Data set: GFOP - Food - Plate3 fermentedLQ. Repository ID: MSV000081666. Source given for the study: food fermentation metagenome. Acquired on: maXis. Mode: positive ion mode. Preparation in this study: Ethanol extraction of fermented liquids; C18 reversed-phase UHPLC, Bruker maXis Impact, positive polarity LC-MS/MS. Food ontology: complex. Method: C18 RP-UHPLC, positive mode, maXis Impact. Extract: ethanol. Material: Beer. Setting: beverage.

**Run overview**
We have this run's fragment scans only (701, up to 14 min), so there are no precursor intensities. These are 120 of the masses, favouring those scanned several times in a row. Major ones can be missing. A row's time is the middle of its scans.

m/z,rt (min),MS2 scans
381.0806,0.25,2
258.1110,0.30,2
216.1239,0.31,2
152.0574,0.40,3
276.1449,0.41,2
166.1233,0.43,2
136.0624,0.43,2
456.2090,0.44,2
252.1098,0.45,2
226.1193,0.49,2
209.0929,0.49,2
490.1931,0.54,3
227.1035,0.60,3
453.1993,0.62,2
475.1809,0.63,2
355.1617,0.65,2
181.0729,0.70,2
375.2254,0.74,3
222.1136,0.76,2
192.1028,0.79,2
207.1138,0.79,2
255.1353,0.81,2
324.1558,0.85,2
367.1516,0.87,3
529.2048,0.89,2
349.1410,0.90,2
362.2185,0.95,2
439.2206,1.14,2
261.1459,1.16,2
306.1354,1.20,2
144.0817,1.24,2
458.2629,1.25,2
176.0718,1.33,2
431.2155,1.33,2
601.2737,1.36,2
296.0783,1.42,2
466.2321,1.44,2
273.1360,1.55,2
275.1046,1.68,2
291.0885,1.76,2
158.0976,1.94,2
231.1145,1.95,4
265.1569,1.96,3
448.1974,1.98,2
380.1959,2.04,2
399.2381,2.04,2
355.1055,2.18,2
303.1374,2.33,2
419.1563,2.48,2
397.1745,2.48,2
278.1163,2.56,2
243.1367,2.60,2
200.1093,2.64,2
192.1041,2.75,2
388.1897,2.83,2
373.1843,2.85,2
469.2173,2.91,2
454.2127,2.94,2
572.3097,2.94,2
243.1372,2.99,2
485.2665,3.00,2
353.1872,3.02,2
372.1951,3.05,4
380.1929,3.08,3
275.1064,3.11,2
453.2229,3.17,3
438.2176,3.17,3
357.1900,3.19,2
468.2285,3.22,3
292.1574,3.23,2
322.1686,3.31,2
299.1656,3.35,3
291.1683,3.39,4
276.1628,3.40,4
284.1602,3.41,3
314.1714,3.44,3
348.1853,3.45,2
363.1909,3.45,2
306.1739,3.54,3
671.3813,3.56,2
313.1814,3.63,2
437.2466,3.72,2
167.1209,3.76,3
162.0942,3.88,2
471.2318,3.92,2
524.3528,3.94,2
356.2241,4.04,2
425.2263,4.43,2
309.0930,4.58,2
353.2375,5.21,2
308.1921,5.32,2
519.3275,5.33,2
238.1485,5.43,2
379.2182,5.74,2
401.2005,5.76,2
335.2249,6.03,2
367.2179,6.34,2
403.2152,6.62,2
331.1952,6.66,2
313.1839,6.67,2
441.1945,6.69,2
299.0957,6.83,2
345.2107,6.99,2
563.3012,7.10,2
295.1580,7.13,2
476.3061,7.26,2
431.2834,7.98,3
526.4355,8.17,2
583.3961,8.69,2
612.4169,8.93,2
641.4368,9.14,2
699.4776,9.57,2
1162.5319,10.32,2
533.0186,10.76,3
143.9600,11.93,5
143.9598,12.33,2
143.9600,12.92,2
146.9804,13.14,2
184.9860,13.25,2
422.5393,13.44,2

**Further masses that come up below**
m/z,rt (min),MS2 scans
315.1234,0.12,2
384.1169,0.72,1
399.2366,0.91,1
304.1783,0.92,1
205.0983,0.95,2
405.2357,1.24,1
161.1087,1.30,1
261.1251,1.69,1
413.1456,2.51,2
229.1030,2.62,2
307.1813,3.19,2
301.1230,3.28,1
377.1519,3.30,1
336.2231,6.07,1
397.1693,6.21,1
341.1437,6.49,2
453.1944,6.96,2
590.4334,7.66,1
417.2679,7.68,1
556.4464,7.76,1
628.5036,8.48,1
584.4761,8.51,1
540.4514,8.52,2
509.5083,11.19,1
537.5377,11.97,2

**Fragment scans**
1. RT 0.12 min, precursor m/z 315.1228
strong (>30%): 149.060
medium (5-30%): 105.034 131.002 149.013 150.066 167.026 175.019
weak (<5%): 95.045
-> Tentatively Diethylene glycol dibenzoate, O=C(OCCOCCOC(=O)c1ccccc1)c1ccccc1 (C18H18O5, [M+H]+).
Peak formulas, by exact mass: 149.060 C9H9O2+ loss of C9H10O3; 105.034 C7H5O+
Ranked candidates for C18H18O5 [M+H]+: Diethylene glycol dibenzoate, O=C(OCCOCCOC(=O)c1ccccc1)c1ccccc1: 0.69; not listed: 0.31

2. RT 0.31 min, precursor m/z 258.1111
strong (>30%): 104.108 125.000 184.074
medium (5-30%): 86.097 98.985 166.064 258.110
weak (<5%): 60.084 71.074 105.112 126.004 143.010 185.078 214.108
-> C8H20NO6P, seen as [M+H]+. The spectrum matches Glycero-3-phosphocholine, C[N+](C)(C)CCOP(=O)([O-])OCC(O)CO (MSI level 2).
Peak formulas, by exact mass: 258.110 precursor; 184.074 C5H15NO4P+ phosphocholine head group; 166.064 C5H13NO3P+ from *P(=O)([O-])OCC[N+](C)(C)C; 125.000 C2H6O4P+ loss of C6H15NO2; 104.108 C5H14NO+ choline; 98.985 H4O4P+ loss of C8H17NO2; 86.097 C5H12N+ loss of C3H9O6P

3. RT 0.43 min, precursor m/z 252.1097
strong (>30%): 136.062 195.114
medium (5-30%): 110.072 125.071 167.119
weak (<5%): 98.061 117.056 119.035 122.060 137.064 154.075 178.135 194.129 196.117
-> Tentatively Deoxyadenosine, Nc1ncnc2c1ncn2C1CC(O)C(CO)O1 or a related isomer (C10H13N5O3, [M+H]+).
Peak formulas, by exact mass: 136.062 C5H6N5+ loss of C5H8O3; 125.071 C6H9N2O+ loss of C4H5N3O2; 110.072 C5H8N3+ loss of C5H6N2O3; 98.061 C5H8NO+ loss of C5H6N4O2
Ranked candidates for C10H13N5O3 [M+H]+: Deoxyadenosine, Nc1ncnc2c1ncn2C1CC(O)C(CO)O1: 0.41; 5'-deoxyadenosine, CC1OC(n2cnc3c(N)ncnc32)C(O)C1O: 0.06; cordycepin, Nc1ncnc2c1ncn2C1OC(CO)CC1O: 0.05; not listed: 0.48

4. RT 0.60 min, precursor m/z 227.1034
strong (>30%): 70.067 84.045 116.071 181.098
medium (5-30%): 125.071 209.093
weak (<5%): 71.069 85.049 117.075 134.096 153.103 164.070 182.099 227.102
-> [M+H]+ of PyroGlu-Pro (C10H14N2O4); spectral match. O=C1CCC(C(=O)N2CCCC2C(=O)O)N1.
Peak formulas, by exact mass: 227.102 precursor; 209.093 C10H13N2O3+ loss of H2O; 181.098 C9H13N2O2+ loss of CH2O2; 125.071 C6H9N2O+ loss of C4H6O3; 116.071 C5H10NO2+ loss of C5H5NO2; 84.045 C4H6NO+ from *C1CCC(=O)N1; 70.067 C4H8N+ pyrrolinium (proline/pyrrolidine immonium)

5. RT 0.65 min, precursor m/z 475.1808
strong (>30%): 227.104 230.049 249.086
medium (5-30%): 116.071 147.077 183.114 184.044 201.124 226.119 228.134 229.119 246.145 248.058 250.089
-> Elutes with scan 4, and together they fit one molecule, C10H14N2O4, as [M+H]+ there and [2M+Na]+ here. Tentatively PyroGlu-Pro, O=C1CCC(C(=O)N2CCCC2C(=O)O)N1 or a related isomer (C10H14N2O4, [2M+Na]+). This ion alone may not settle the call.
Peak formulas, by exact mass: 248.058 C12H10NO5+; 183.114 C9H15N2O2+; 147.077 C5H11N2O3+; 116.071 C5H10NO2+

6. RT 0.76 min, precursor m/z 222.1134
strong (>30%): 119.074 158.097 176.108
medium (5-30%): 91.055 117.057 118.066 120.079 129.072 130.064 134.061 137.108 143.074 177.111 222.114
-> Tentatively 2-(2-oxopropylamino)-3-phenylpropanoic acid, CC(=O)CNC(Cc1ccccc1)C(=O)O (C12H15NO3, [M+H]+).
Peak formulas, by exact mass: 222.114 precursor; 176.108 C11H14NO+ loss of CH2O2; 158.097 C11H12N+ loss of CH2O2 + H2O; 134.061 C8H8NO+ loss of C4H8O2; 129.072 C10H9+ loss of C2H7NO3; 118.066 C8H8N+ loss of C4H8O3; 91.055 C7H7+ loss of C5H9NO3
Ranked candidates for C12H15NO3 [M+H]+: 2-(2-oxopropylamino)-3-phenylpropanoic acid, CC(=O)CNC(Cc1ccccc1)C(=O)O: 0.61; not listed: 0.39

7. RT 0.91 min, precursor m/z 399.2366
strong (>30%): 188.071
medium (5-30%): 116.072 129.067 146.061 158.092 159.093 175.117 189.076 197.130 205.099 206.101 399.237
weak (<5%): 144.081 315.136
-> Tentatively Pyroglutamylisoleucylarginine, CCC(C)C(NC(=O)C1CCC(=O)N1)C(=O)NC(CCCN=C(N)N)C(=O)O or a related isomer (C17H30N6O5, [M+H]+).
Peak formulas, by exact mass: 399.237 precursor; 205.099 C11H13N2O2+ loss of C6H18N4O3; 197.130 C10H17N2O2+; 188.071 C11H10NO2+; 159.093 C10H11N2+; 146.061 C9H8NO+; 144.081 C10H10N+; 129.067 C5H9N2O2+; 116.072 C5H10NO2+

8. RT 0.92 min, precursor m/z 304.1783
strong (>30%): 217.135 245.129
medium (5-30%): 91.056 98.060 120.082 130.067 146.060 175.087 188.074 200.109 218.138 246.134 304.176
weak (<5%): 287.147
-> [M+H]+ of C15H21N5O2; probably N=C(N)NCCCC1NC(=O)C(Cc2ccccc2)NC1=O or a near isomer.
Peak formulas, by exact mass: 304.176 precursor; 245.129 C14H17N2O2+ loss of CH5N3; 217.135 C13H17N2O+ loss of C2H5N3O; 200.109 C13H14NO+ loss of C2H8N4O; 175.087 C10H11N2O+ loss of C5H11N3O; 146.060 C9H8NO+ loss of C6H14N4O; 130.067 C9H8N+ loss of C6H14N4O2; 120.082 C8H10N+ loss of C7H12N4O2; 98.060 C5H8NO+; 91.056 C7H7+

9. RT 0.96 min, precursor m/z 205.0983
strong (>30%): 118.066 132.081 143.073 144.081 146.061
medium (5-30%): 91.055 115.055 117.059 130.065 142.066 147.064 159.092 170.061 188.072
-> Putatively Tryptophan (C11H12N2O2, [M+H]+): NC(Cc1c[nH]c2ccccc12)C(=O)O.
Peak formulas, by exact mass: 188.072 C11H10NO2+ loss of NH3; 170.061 C11H8NO+ loss of H2O + NH3; 159.092 C10H11N2+ tryptophan immonium; 146.061 C9H8NO+ loss of C2H5NO; 144.081 C10H10N+ loss of CH3NO2; 142.066 C10H8N+ loss of CH5NO2; 132.081 C9H10N+ from *Cc1c[nH]c2ccccc12; 130.065 C9H8N+ indolylmethyl (quinolinium); 118.066 C8H8N+ from *c1c[nH]c2ccccc12; 115.055 C9H7+ loss of C2H6N2O2; 91.055 C7H7+ loss of C4H6N2O2

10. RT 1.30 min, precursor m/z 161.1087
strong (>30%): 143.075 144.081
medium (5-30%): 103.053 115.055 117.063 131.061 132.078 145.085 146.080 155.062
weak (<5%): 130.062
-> [M+H]+ of C10H12N2, probably Tryptamine, NCCc1c[nH]c2ccccc12.
Peak formulas, by exact mass: 144.081 C10H10N+ loss of NH3; 131.061 C8H7N2+ loss of C2H6; 115.055 C9H7+ loss of CH6N2
Ranked candidates for C10H12N2 [M+H]+: Tryptamine, NCCc1c[nH]c2ccccc12: 0.80; not listed: 0.20

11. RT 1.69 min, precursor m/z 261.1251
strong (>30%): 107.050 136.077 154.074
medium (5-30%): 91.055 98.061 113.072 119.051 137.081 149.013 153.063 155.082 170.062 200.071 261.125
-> Tentative: cyclo(tyrosyl-prolyl) (C14H16N2O3, [M+H]+), O=C1C(Cc2ccc(O)cc2)N=C(O)C2CCCN12, or a close isomer.
Peak formulas, by exact mass: 261.125 precursor; 155.082 C7H11N2O2+ loss of C7H6O; 136.077 C8H10NO+ loss of C6H7NO2; 119.051 C8H7O+ loss of C6H10N2O2; 113.072 C5H9N2O+ loss of C9H8O2; 107.050 C7H7O+ loss of C7H10N2O2; 98.061 C5H8NO+ loss of C9H9NO2; 91.055 C7H7+ loss of C7H10N2O3

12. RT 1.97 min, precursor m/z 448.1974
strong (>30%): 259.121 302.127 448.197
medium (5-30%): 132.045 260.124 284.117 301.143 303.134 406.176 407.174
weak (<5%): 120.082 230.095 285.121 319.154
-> Tentatively NC1=NC2NCC(CNc3ccc(C(=O)NC(CCC(=O)O)C(=O)O)cc3)NC2C(=O)N1 (C19H25N7O6, [M+H]+). Likely class: Carboxylic acids and derivatives.
Peak formulas, by exact mass: 448.197 precursor; 407.174 C17H23N6O6+ loss of C2H3N; 406.176 C18H24N5O6+ loss of CH2N2; 302.127 C14H16N5O3+ loss of C5H10N2O3; 132.045 C8H6NO+
Ranked candidates for C19H25N7O6 [M+H]+: NC1=NC2NCC(CNc3ccc(C(=O)NC(CCC(=O)O)C(=O)O)cc3)NC2C(=O)N1: 0.57; not listed: 0.43

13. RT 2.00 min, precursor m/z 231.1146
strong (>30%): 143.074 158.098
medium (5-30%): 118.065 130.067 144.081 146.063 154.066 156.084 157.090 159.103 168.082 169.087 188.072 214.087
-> C13H14N2O2, seen as [M+H]+. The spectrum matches Tetrahydroharman-3-carboxylic acid, CC1NC(C(=O)O)Cc2c1[nH]c1ccccc21 (MSI level 2).
Peak formulas, by exact mass: 214.087 C13H12NO2+ loss of NH3; 188.072 C11H10NO2+ loss of C2H5N; 168.082 C12H10N+ loss of CH5NO2; 158.098 C11H12N+ loss of C2H3NO2; 154.066 C11H8N+ loss of C2H7NO2; 144.081 C10H10N+ loss of C3H5NO2; 130.067 C9H8N+ indolylmethyl (quinolinium); 118.065 C8H8N+ loss of C5H7NO2

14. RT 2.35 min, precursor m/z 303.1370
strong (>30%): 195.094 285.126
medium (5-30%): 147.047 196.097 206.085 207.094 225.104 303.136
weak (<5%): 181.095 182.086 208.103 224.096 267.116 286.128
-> Tentatively Aspergillspin B, OCC(O)C(O)CC(O)c1nccc2c1[nH]c1ccccc12 (C16H18N2O4, [M+H]+).
Peak formulas, by exact mass: 303.136 precursor; 285.126 C16H17N2O3+ loss of H2O; 267.116 C16H15N2O2+ loss of 2 H2O; 225.104 C14H13N2O+ loss of C2H6O3; 207.094 C14H11N2+; 195.094 C13H11N2+ loss of C3H8O4; 147.047 C9H7O2+ loss of C7H12N2O2
Ranked candidates for C16H18N2O4 [M+H]+: Aspergillspin B, OCC(O)C(O)CC(O)c1nccc2c1[nH]c1ccccc12: 0.63; not listed: 0.37

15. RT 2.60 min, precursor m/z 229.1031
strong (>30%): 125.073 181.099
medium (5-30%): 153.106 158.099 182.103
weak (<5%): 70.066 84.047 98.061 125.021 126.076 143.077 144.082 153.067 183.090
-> Tentatively cyclo(methionylpropyl), CSCCC1NC(=O)C2CCCN2C1=O or a related isomer (C10H16N2O2S, [M+H]+).
Peak formulas, by exact mass: 181.099 C9H13N2O2+ loss of CH4S; 125.073 C6H9N2O+ loss of C4H8OS

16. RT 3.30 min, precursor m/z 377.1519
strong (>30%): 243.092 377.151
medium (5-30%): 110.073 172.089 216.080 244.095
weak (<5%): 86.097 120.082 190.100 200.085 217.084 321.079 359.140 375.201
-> [M+H]+ of C17H20N4O6: Riboflavin, Cc1cc2nc3c(=O)[nH]c(=O)nc-3n(CC(O)C(O)C(O)CO)c2cc1C.
Peak formulas, by exact mass: 377.151 precursor; 359.140 C17H19N4O5+ loss of H2O; 172.089 C10H10N3+; 120.082 C8H10N+
Ranked candidates for C17H20N4O6 [M+H]+: Riboflavin, Cc1cc2nc3c(=O)[nH]c(=O)nc-3n(CC(O)C(O)C(O)CO)c2cc1C: 0.91; not listed: 0.09

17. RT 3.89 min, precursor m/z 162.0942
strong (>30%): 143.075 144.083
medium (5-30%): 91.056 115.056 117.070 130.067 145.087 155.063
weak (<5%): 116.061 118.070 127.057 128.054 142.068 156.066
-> [M+H]+ of C10H11NO, probably Indole-3-ethanol, OCCc1c[nH]c2ccccc12. Likely class: Indoles and derivatives.
Peak formulas, by exact mass: 144.083 C10H10N+ loss of H2O; 130.067 C9H8N+ indolylmethyl (quinolinium); 117.070 C9H9+ loss of CH3NO; 115.056 C9H7+ loss of CH5NO; 91.056 C7H7+ loss of C3H5NO
Ranked candidates for C10H11NO [M+H]+: Indole-3-ethanol, OCCc1c[nH]c2ccccc12: 0.77; not listed: 0.23

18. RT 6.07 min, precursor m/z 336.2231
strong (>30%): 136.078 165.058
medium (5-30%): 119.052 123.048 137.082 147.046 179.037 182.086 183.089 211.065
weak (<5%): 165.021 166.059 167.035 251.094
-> [M+H]+ of C19H29NO4, probably C10:0 N-Acyl Tyrosine, CCCCCCCCCC(=O)NC(Cc1ccc(O)cc1)C(=O)O.
Peak formulas, by exact mass: 167.035 C8H7O4+ loss of C11H23N; 165.021 C8H5O4+ loss of C11H25N; 147.046 C9H7O2+ loss of C10H23NO2; 136.078 C8H10NO+ tyrosine immonium
Ranked candidates for C19H29NO4 [M+H]+: C10:0 N-Acyl Tyrosine, CCCCCCCCCC(=O)NC(Cc1ccc(O)cc1)C(=O)O: 0.74; not listed: 0.26

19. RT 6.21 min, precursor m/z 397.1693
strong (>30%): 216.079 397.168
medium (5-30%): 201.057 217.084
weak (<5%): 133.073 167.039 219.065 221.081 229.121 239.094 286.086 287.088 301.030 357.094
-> [M+Na]+ of C21H26O6, probably C=CCc1cc(OC)c(OC(C)C(O)c2ccc(O)c(OC)c2)c(OC)c1.
Peak formulas, by exact mass: 397.168 precursor; 201.057 C12H9O3+ loss of C9H17NaO3
Ranked candidates for C21H26O6 [M+Na]+: C=CCc1cc(OC)c(OC(C)C(O)c2ccc(O)c(OC)c2)c(OC)c1: 0.76; not listed: 0.24

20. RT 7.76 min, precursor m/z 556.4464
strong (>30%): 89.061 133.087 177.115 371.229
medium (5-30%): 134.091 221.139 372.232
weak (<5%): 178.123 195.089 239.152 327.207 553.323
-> [M+NH4]+ of C28H58O9; probably Octaethylene glycol monododecyl ether, CCCCCCCCCCCCOCCOCCOCCOCCOCCOCCOCCOCCO or a near isomer.
Peak formulas, by exact mass: 371.229 C16H35O9+ loss of C12H27N; 239.152 C10H23O6+; 221.139 C10H21O5+; 178.123 C11H16NO+; 177.115 C8H17O4+; 133.087 C6H13O3+; 89.061 C4H9O2+

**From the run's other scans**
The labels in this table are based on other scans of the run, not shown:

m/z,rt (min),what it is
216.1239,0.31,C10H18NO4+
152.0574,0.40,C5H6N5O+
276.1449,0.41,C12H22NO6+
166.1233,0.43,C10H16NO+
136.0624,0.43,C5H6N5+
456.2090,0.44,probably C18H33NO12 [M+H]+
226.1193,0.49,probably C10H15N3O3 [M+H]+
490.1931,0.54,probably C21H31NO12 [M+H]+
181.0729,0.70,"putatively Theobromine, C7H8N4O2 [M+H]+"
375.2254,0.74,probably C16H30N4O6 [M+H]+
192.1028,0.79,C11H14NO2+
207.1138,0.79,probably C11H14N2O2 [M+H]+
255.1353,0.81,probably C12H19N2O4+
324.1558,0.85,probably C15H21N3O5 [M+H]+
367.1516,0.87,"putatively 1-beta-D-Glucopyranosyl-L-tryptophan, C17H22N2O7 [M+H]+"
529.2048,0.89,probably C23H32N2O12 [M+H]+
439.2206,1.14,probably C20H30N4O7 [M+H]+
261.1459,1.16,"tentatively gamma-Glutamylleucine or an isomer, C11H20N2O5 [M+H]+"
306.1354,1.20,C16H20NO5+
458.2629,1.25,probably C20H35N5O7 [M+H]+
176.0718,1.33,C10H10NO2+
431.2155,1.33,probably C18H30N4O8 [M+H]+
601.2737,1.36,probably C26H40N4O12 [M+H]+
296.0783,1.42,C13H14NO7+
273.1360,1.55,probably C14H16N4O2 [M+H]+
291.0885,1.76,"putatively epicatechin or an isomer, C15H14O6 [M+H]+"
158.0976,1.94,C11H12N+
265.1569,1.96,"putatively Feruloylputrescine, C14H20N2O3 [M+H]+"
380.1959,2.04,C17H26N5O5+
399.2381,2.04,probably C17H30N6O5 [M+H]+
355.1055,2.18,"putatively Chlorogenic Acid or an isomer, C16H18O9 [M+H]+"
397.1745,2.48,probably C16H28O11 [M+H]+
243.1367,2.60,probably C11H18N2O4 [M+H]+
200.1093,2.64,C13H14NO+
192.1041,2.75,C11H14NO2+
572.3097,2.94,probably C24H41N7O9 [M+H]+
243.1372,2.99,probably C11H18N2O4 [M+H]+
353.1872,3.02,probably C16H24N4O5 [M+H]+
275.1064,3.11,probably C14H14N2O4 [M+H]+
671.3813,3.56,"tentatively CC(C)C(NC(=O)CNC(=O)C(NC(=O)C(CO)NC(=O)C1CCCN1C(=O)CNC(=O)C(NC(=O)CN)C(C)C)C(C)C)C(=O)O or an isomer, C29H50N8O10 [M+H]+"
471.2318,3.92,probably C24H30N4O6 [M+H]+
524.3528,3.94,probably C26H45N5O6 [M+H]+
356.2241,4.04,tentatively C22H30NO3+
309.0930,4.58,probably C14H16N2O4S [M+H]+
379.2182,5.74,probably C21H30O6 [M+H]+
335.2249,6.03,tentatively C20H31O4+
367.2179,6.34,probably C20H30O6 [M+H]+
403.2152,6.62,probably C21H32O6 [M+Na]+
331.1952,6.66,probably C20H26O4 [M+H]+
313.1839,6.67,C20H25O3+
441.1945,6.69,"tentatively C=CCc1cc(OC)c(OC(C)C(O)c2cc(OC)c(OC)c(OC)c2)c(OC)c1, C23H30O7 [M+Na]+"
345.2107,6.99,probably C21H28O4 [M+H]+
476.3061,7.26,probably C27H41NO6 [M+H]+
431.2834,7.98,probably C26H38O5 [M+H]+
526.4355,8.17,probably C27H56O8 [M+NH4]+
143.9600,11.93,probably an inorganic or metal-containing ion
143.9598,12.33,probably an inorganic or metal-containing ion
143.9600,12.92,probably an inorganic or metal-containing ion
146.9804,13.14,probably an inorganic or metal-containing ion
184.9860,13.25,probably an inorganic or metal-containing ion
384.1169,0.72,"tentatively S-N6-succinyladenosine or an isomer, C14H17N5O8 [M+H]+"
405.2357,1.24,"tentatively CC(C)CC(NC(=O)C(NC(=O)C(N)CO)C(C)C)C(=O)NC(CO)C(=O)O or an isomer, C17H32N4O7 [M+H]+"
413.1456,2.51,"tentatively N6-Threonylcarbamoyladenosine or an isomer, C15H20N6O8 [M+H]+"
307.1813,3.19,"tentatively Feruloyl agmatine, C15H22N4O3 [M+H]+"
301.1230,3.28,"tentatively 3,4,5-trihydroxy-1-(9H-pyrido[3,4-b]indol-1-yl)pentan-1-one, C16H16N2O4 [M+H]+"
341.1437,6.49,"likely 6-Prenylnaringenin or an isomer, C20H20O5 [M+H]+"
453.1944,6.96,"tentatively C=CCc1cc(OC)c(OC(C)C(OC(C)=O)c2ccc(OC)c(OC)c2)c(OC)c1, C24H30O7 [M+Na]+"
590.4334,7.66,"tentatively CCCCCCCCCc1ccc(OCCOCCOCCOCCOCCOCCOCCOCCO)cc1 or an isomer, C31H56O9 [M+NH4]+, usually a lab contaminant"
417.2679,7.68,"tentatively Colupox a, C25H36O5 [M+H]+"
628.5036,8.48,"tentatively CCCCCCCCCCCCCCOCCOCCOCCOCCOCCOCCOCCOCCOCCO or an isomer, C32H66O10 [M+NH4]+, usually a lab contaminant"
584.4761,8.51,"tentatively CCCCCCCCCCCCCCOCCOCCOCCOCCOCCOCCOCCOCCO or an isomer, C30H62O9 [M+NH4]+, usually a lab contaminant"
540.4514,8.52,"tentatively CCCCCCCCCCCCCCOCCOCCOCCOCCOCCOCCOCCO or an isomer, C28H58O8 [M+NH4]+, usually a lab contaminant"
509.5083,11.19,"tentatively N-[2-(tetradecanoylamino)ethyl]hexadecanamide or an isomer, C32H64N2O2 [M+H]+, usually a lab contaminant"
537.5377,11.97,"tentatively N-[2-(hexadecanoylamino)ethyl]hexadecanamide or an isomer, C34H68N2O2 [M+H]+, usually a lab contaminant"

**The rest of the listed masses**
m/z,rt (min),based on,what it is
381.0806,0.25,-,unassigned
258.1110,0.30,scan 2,"putatively Glycero-3-phosphocholine, C8H20NO6P [M+H]+"
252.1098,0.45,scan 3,"tentatively Deoxyadenosine or an isomer, C10H13N5O3 [M+H]+"
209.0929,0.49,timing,probably [M+H-NH3]+ of the molecule that gives 226.1193 (C10H15N3O3)
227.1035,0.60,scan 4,"putatively PyroGlu-Pro, C10H14N2O4 [M+H]+"
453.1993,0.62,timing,probably [2M+H]+ of the molecule that gives 227.1035 (putatively PyroGlu-Pro)
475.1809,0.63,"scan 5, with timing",probably [2M+Na]+ of the molecule that gives 227.1035 (putatively PyroGlu-Pro)
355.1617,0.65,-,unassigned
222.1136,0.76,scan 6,"tentatively 2-(2-oxopropylamino)-3-phenylpropanoic acid, C12H15NO3 [M+H]+"
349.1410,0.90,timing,probably [M+H-H2O]+ of the molecule that gives 367.1516 (putatively 1-beta-D-Glucopyranosyl-L-tryptophan)
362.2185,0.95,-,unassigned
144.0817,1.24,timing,probably [M+H-NH3]+ of the molecule that gives 161.1087 (likely Tryptamine)
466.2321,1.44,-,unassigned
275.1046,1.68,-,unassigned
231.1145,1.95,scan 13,"putatively Tetrahydroharman-3-carboxylic acid, C13H14N2O2 [M+H]+"
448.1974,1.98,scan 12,"tentatively NC1=NC2NCC(CNc3ccc(C(=O)NC(CCC(=O)O)C(=O)O)cc3)NC2C(=O)N1, C19H25N7O6 [M+H]+"
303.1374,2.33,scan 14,"tentatively Aspergillspin B, C16H18N2O4 [M+H]+"
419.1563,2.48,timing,probably [M+Na]+ of the molecule that gives 397.1745 (C16H28O11)
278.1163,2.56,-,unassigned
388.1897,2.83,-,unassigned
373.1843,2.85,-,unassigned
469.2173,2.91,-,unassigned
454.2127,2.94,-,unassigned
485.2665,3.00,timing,probably [2M+H]+ of the molecule that gives 243.1372 (C11H18N2O4)
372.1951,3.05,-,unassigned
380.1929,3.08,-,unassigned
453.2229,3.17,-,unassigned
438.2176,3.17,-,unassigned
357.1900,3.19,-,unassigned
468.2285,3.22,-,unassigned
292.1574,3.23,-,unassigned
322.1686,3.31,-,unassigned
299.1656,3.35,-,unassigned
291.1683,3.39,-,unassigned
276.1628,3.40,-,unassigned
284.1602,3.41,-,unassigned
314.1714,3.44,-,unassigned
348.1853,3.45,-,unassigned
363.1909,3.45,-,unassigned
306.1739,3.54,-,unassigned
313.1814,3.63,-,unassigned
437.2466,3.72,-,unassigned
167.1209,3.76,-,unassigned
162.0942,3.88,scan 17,"likely Indole-3-ethanol, C10H11NO [M+H]+"
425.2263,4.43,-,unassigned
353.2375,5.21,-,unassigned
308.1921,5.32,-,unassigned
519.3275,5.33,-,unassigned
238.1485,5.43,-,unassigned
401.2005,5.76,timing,probably [M+Na]+ of the molecule that gives 379.2182 (C21H30O6)
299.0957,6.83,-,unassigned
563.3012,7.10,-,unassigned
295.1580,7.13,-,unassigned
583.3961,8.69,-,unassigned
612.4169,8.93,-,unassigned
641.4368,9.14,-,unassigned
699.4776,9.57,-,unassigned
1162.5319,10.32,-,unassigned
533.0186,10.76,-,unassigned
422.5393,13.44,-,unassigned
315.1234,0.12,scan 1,"tentatively Diethylene glycol dibenzoate, C18H18O5 [M+H]+, usually a lab contaminant"
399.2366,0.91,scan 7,"tentatively Pyroglutamylisoleucylarginine or an isomer, C17H30N6O5 [M+H]+"
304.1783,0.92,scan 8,"likely N=C(N)NCCCC1NC(=O)C(Cc2ccccc2)NC1=O or an isomer, C15H21N5O2 [M+H]+"
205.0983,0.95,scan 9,"putatively Tryptophan, C11H12N2O2 [M+H]+"
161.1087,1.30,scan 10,"likely Tryptamine, C10H12N2 [M+H]+"
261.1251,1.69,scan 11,"tentatively cyclo(tyrosyl-prolyl) or an isomer, C14H16N2O3 [M+H]+"
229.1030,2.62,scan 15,"tentatively cyclo(methionylpropyl) or an isomer, C10H16N2O2S [M+H]+"
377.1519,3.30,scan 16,"Riboflavin, C17H20N4O6 [M+H]+"
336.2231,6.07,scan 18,"likely C10:0 N-Acyl Tyrosine, C19H29NO4 [M+H]+"
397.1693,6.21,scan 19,"likely C=CCc1cc(OC)c(OC(C)C(O)c2ccc(O)c(OC)c2)c(OC)c1, C21H26O6 [M+Na]+"
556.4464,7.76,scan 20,"likely Octaethylene glycol monododecyl ether or an isomer, C28H58O9 [M+NH4]+, usually a lab contaminant"

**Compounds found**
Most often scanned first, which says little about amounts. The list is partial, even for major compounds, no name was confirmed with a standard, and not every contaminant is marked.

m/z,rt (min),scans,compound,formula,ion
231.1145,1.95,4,putatively Tetrahydroharman-3-carboxylic acid,C13H14N2O2,[M+H]+
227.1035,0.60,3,putatively PyroGlu-Pro,C10H14N2O4,[M+H]+
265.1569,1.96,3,putatively Feruloylputrescine,C14H20N2O3,[M+H]+
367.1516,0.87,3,putatively 1-beta-D-Glucopyranosyl-L-tryptophan,C17H22N2O7,[M+H]+
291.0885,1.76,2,putatively epicatechin or an isomer,C15H14O6,[M+H]+
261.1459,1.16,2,tentatively gamma-Glutamylleucine or an isomer,C11H20N2O5,[M+H]+
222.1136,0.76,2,tentatively 2-(2-oxopropylamino)-3-phenylpropanoic acid,C12H15NO3,[M+H]+
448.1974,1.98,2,tentatively NC1=NC2NCC(CNc3ccc(C(=O)NC(CCC(=O)O)C(=O)O)cc3)NC2C(=O)N1,C19H25N7O6,[M+H]+
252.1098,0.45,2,tentatively Deoxyadenosine or an isomer,C10H13N5O3,[M+H]+
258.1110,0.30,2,putatively Glycero-3-phosphocholine,C8H20NO6P,[M+H]+
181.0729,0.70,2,putatively Theobromine,C7H8N4O2,[M+H]+
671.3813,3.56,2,tentatively CC(C)C(NC(=O)CNC(=O)C(NC(=O)C(CO)NC(=O)C1CCCN1C(=O)CNC(=O)C(NC(=O)CN)C(C)C)C(C)C)C(=O)O or an isomer,C29H50N8O10,[M+H]+
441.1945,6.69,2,tentatively C=CCc1cc(OC)c(OC(C)C(O)c2cc(OC)c(OC)c(OC)c2)c(OC)c1,C23H30O7,[M+Na]+
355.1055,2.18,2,putatively Chlorogenic Acid or an isomer,C16H18O9,[M+H]+
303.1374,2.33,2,tentatively Aspergillspin B,C16H18N2O4,[M+H]+
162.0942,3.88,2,likely Indole-3-ethanol,C10H11NO,[M+H]+
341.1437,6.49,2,likely 6-Prenylnaringenin or an isomer,C20H20O5,[M+H]+
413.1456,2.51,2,tentatively N6-Threonylcarbamoyladenosine or an isomer,C15H20N6O8,[M+H]+
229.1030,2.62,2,tentatively cyclo(methionylpropyl) or an isomer,C10H16N2O2S,[M+H]+
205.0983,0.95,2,putatively Tryptophan,C11H12N2O2,[M+H]+
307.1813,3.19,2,tentatively Feruloyl agmatine,C15H22N4O3,[M+H]+
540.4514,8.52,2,"tentatively CCCCCCCCCCCCCCOCCOCCOCCOCCOCCOCCOCCO or an isomer, usually a lab contaminant",C28H58O8,[M+NH4]+
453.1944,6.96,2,tentatively C=CCc1cc(OC)c(OC(C)C(OC(C)=O)c2ccc(OC)c(OC)c2)c(OC)c1,C24H30O7,[M+Na]+
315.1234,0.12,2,"tentatively Diethylene glycol dibenzoate, usually a lab contaminant",C18H18O5,[M+H]+
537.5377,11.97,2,"tentatively N-[2-(hexadecanoylamino)ethyl]hexadecanamide or an isomer, usually a lab contaminant",C34H68N2O2,[M+H]+
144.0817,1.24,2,likely Tryptamine,C10H12N2,probably [M+H-NH3]+
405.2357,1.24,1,tentatively CC(C)CC(NC(=O)C(NC(=O)C(N)CO)C(C)C)C(=O)NC(CO)C(=O)O or an isomer,C17H32N4O7,[M+H]+
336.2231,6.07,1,likely C10:0 N-Acyl Tyrosine,C19H29NO4,[M+H]+
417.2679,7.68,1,tentatively Colupox a,C25H36O5,[M+H]+
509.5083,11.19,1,"tentatively N-[2-(tetradecanoylamino)ethyl]hexadecanamide or an isomer, usually a lab contaminant",C32H64N2O2,[M+H]+
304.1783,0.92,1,likely N=C(N)NCCCC1NC(=O)C(Cc2ccccc2)NC1=O or an isomer,C15H21N5O2,[M+H]+
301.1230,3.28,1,"tentatively 3,4,5-trihydroxy-1-(9H-pyrido[3,4-b]indol-1-yl)pentan-1-one",C16H16N2O4,[M+H]+
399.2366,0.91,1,tentatively Pyroglutamylisoleucylarginine or an isomer,C17H30N6O5,[M+H]+
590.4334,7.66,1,"tentatively CCCCCCCCCc1ccc(OCCOCCOCCOCCOCCOCCOCCOCCO)cc1 or an isomer, usually a lab contaminant",C31H56O9,[M+NH4]+
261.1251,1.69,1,tentatively cyclo(tyrosyl-prolyl) or an isomer,C14H16N2O3,[M+H]+
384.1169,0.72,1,tentatively S-N6-succinyladenosine or an isomer,C14H17N5O8,[M+H]+
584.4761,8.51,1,"tentatively CCCCCCCCCCCCCCOCCOCCOCCOCCOCCOCCOCCOCCO or an isomer, usually a lab contaminant",C30H62O9,[M+NH4]+
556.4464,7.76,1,"likely Octaethylene glycol monododecyl ether or an isomer, usually a lab contaminant",C28H58O9,[M+NH4]+
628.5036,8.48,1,"tentatively CCCCCCCCCCCCCCOCCOCCOCCOCCOCCOCCOCCOCCOCCO or an isomer, usually a lab contaminant",C32H66O10,[M+NH4]+
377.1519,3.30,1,Riboflavin,C17H20N4O6,[M+H]+
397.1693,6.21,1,likely C=CCc1cc(OC)c(OC(C)C(O)c2ccc(O)c(OC)c2)c(OC)c1,C21H26O6,[M+Na]+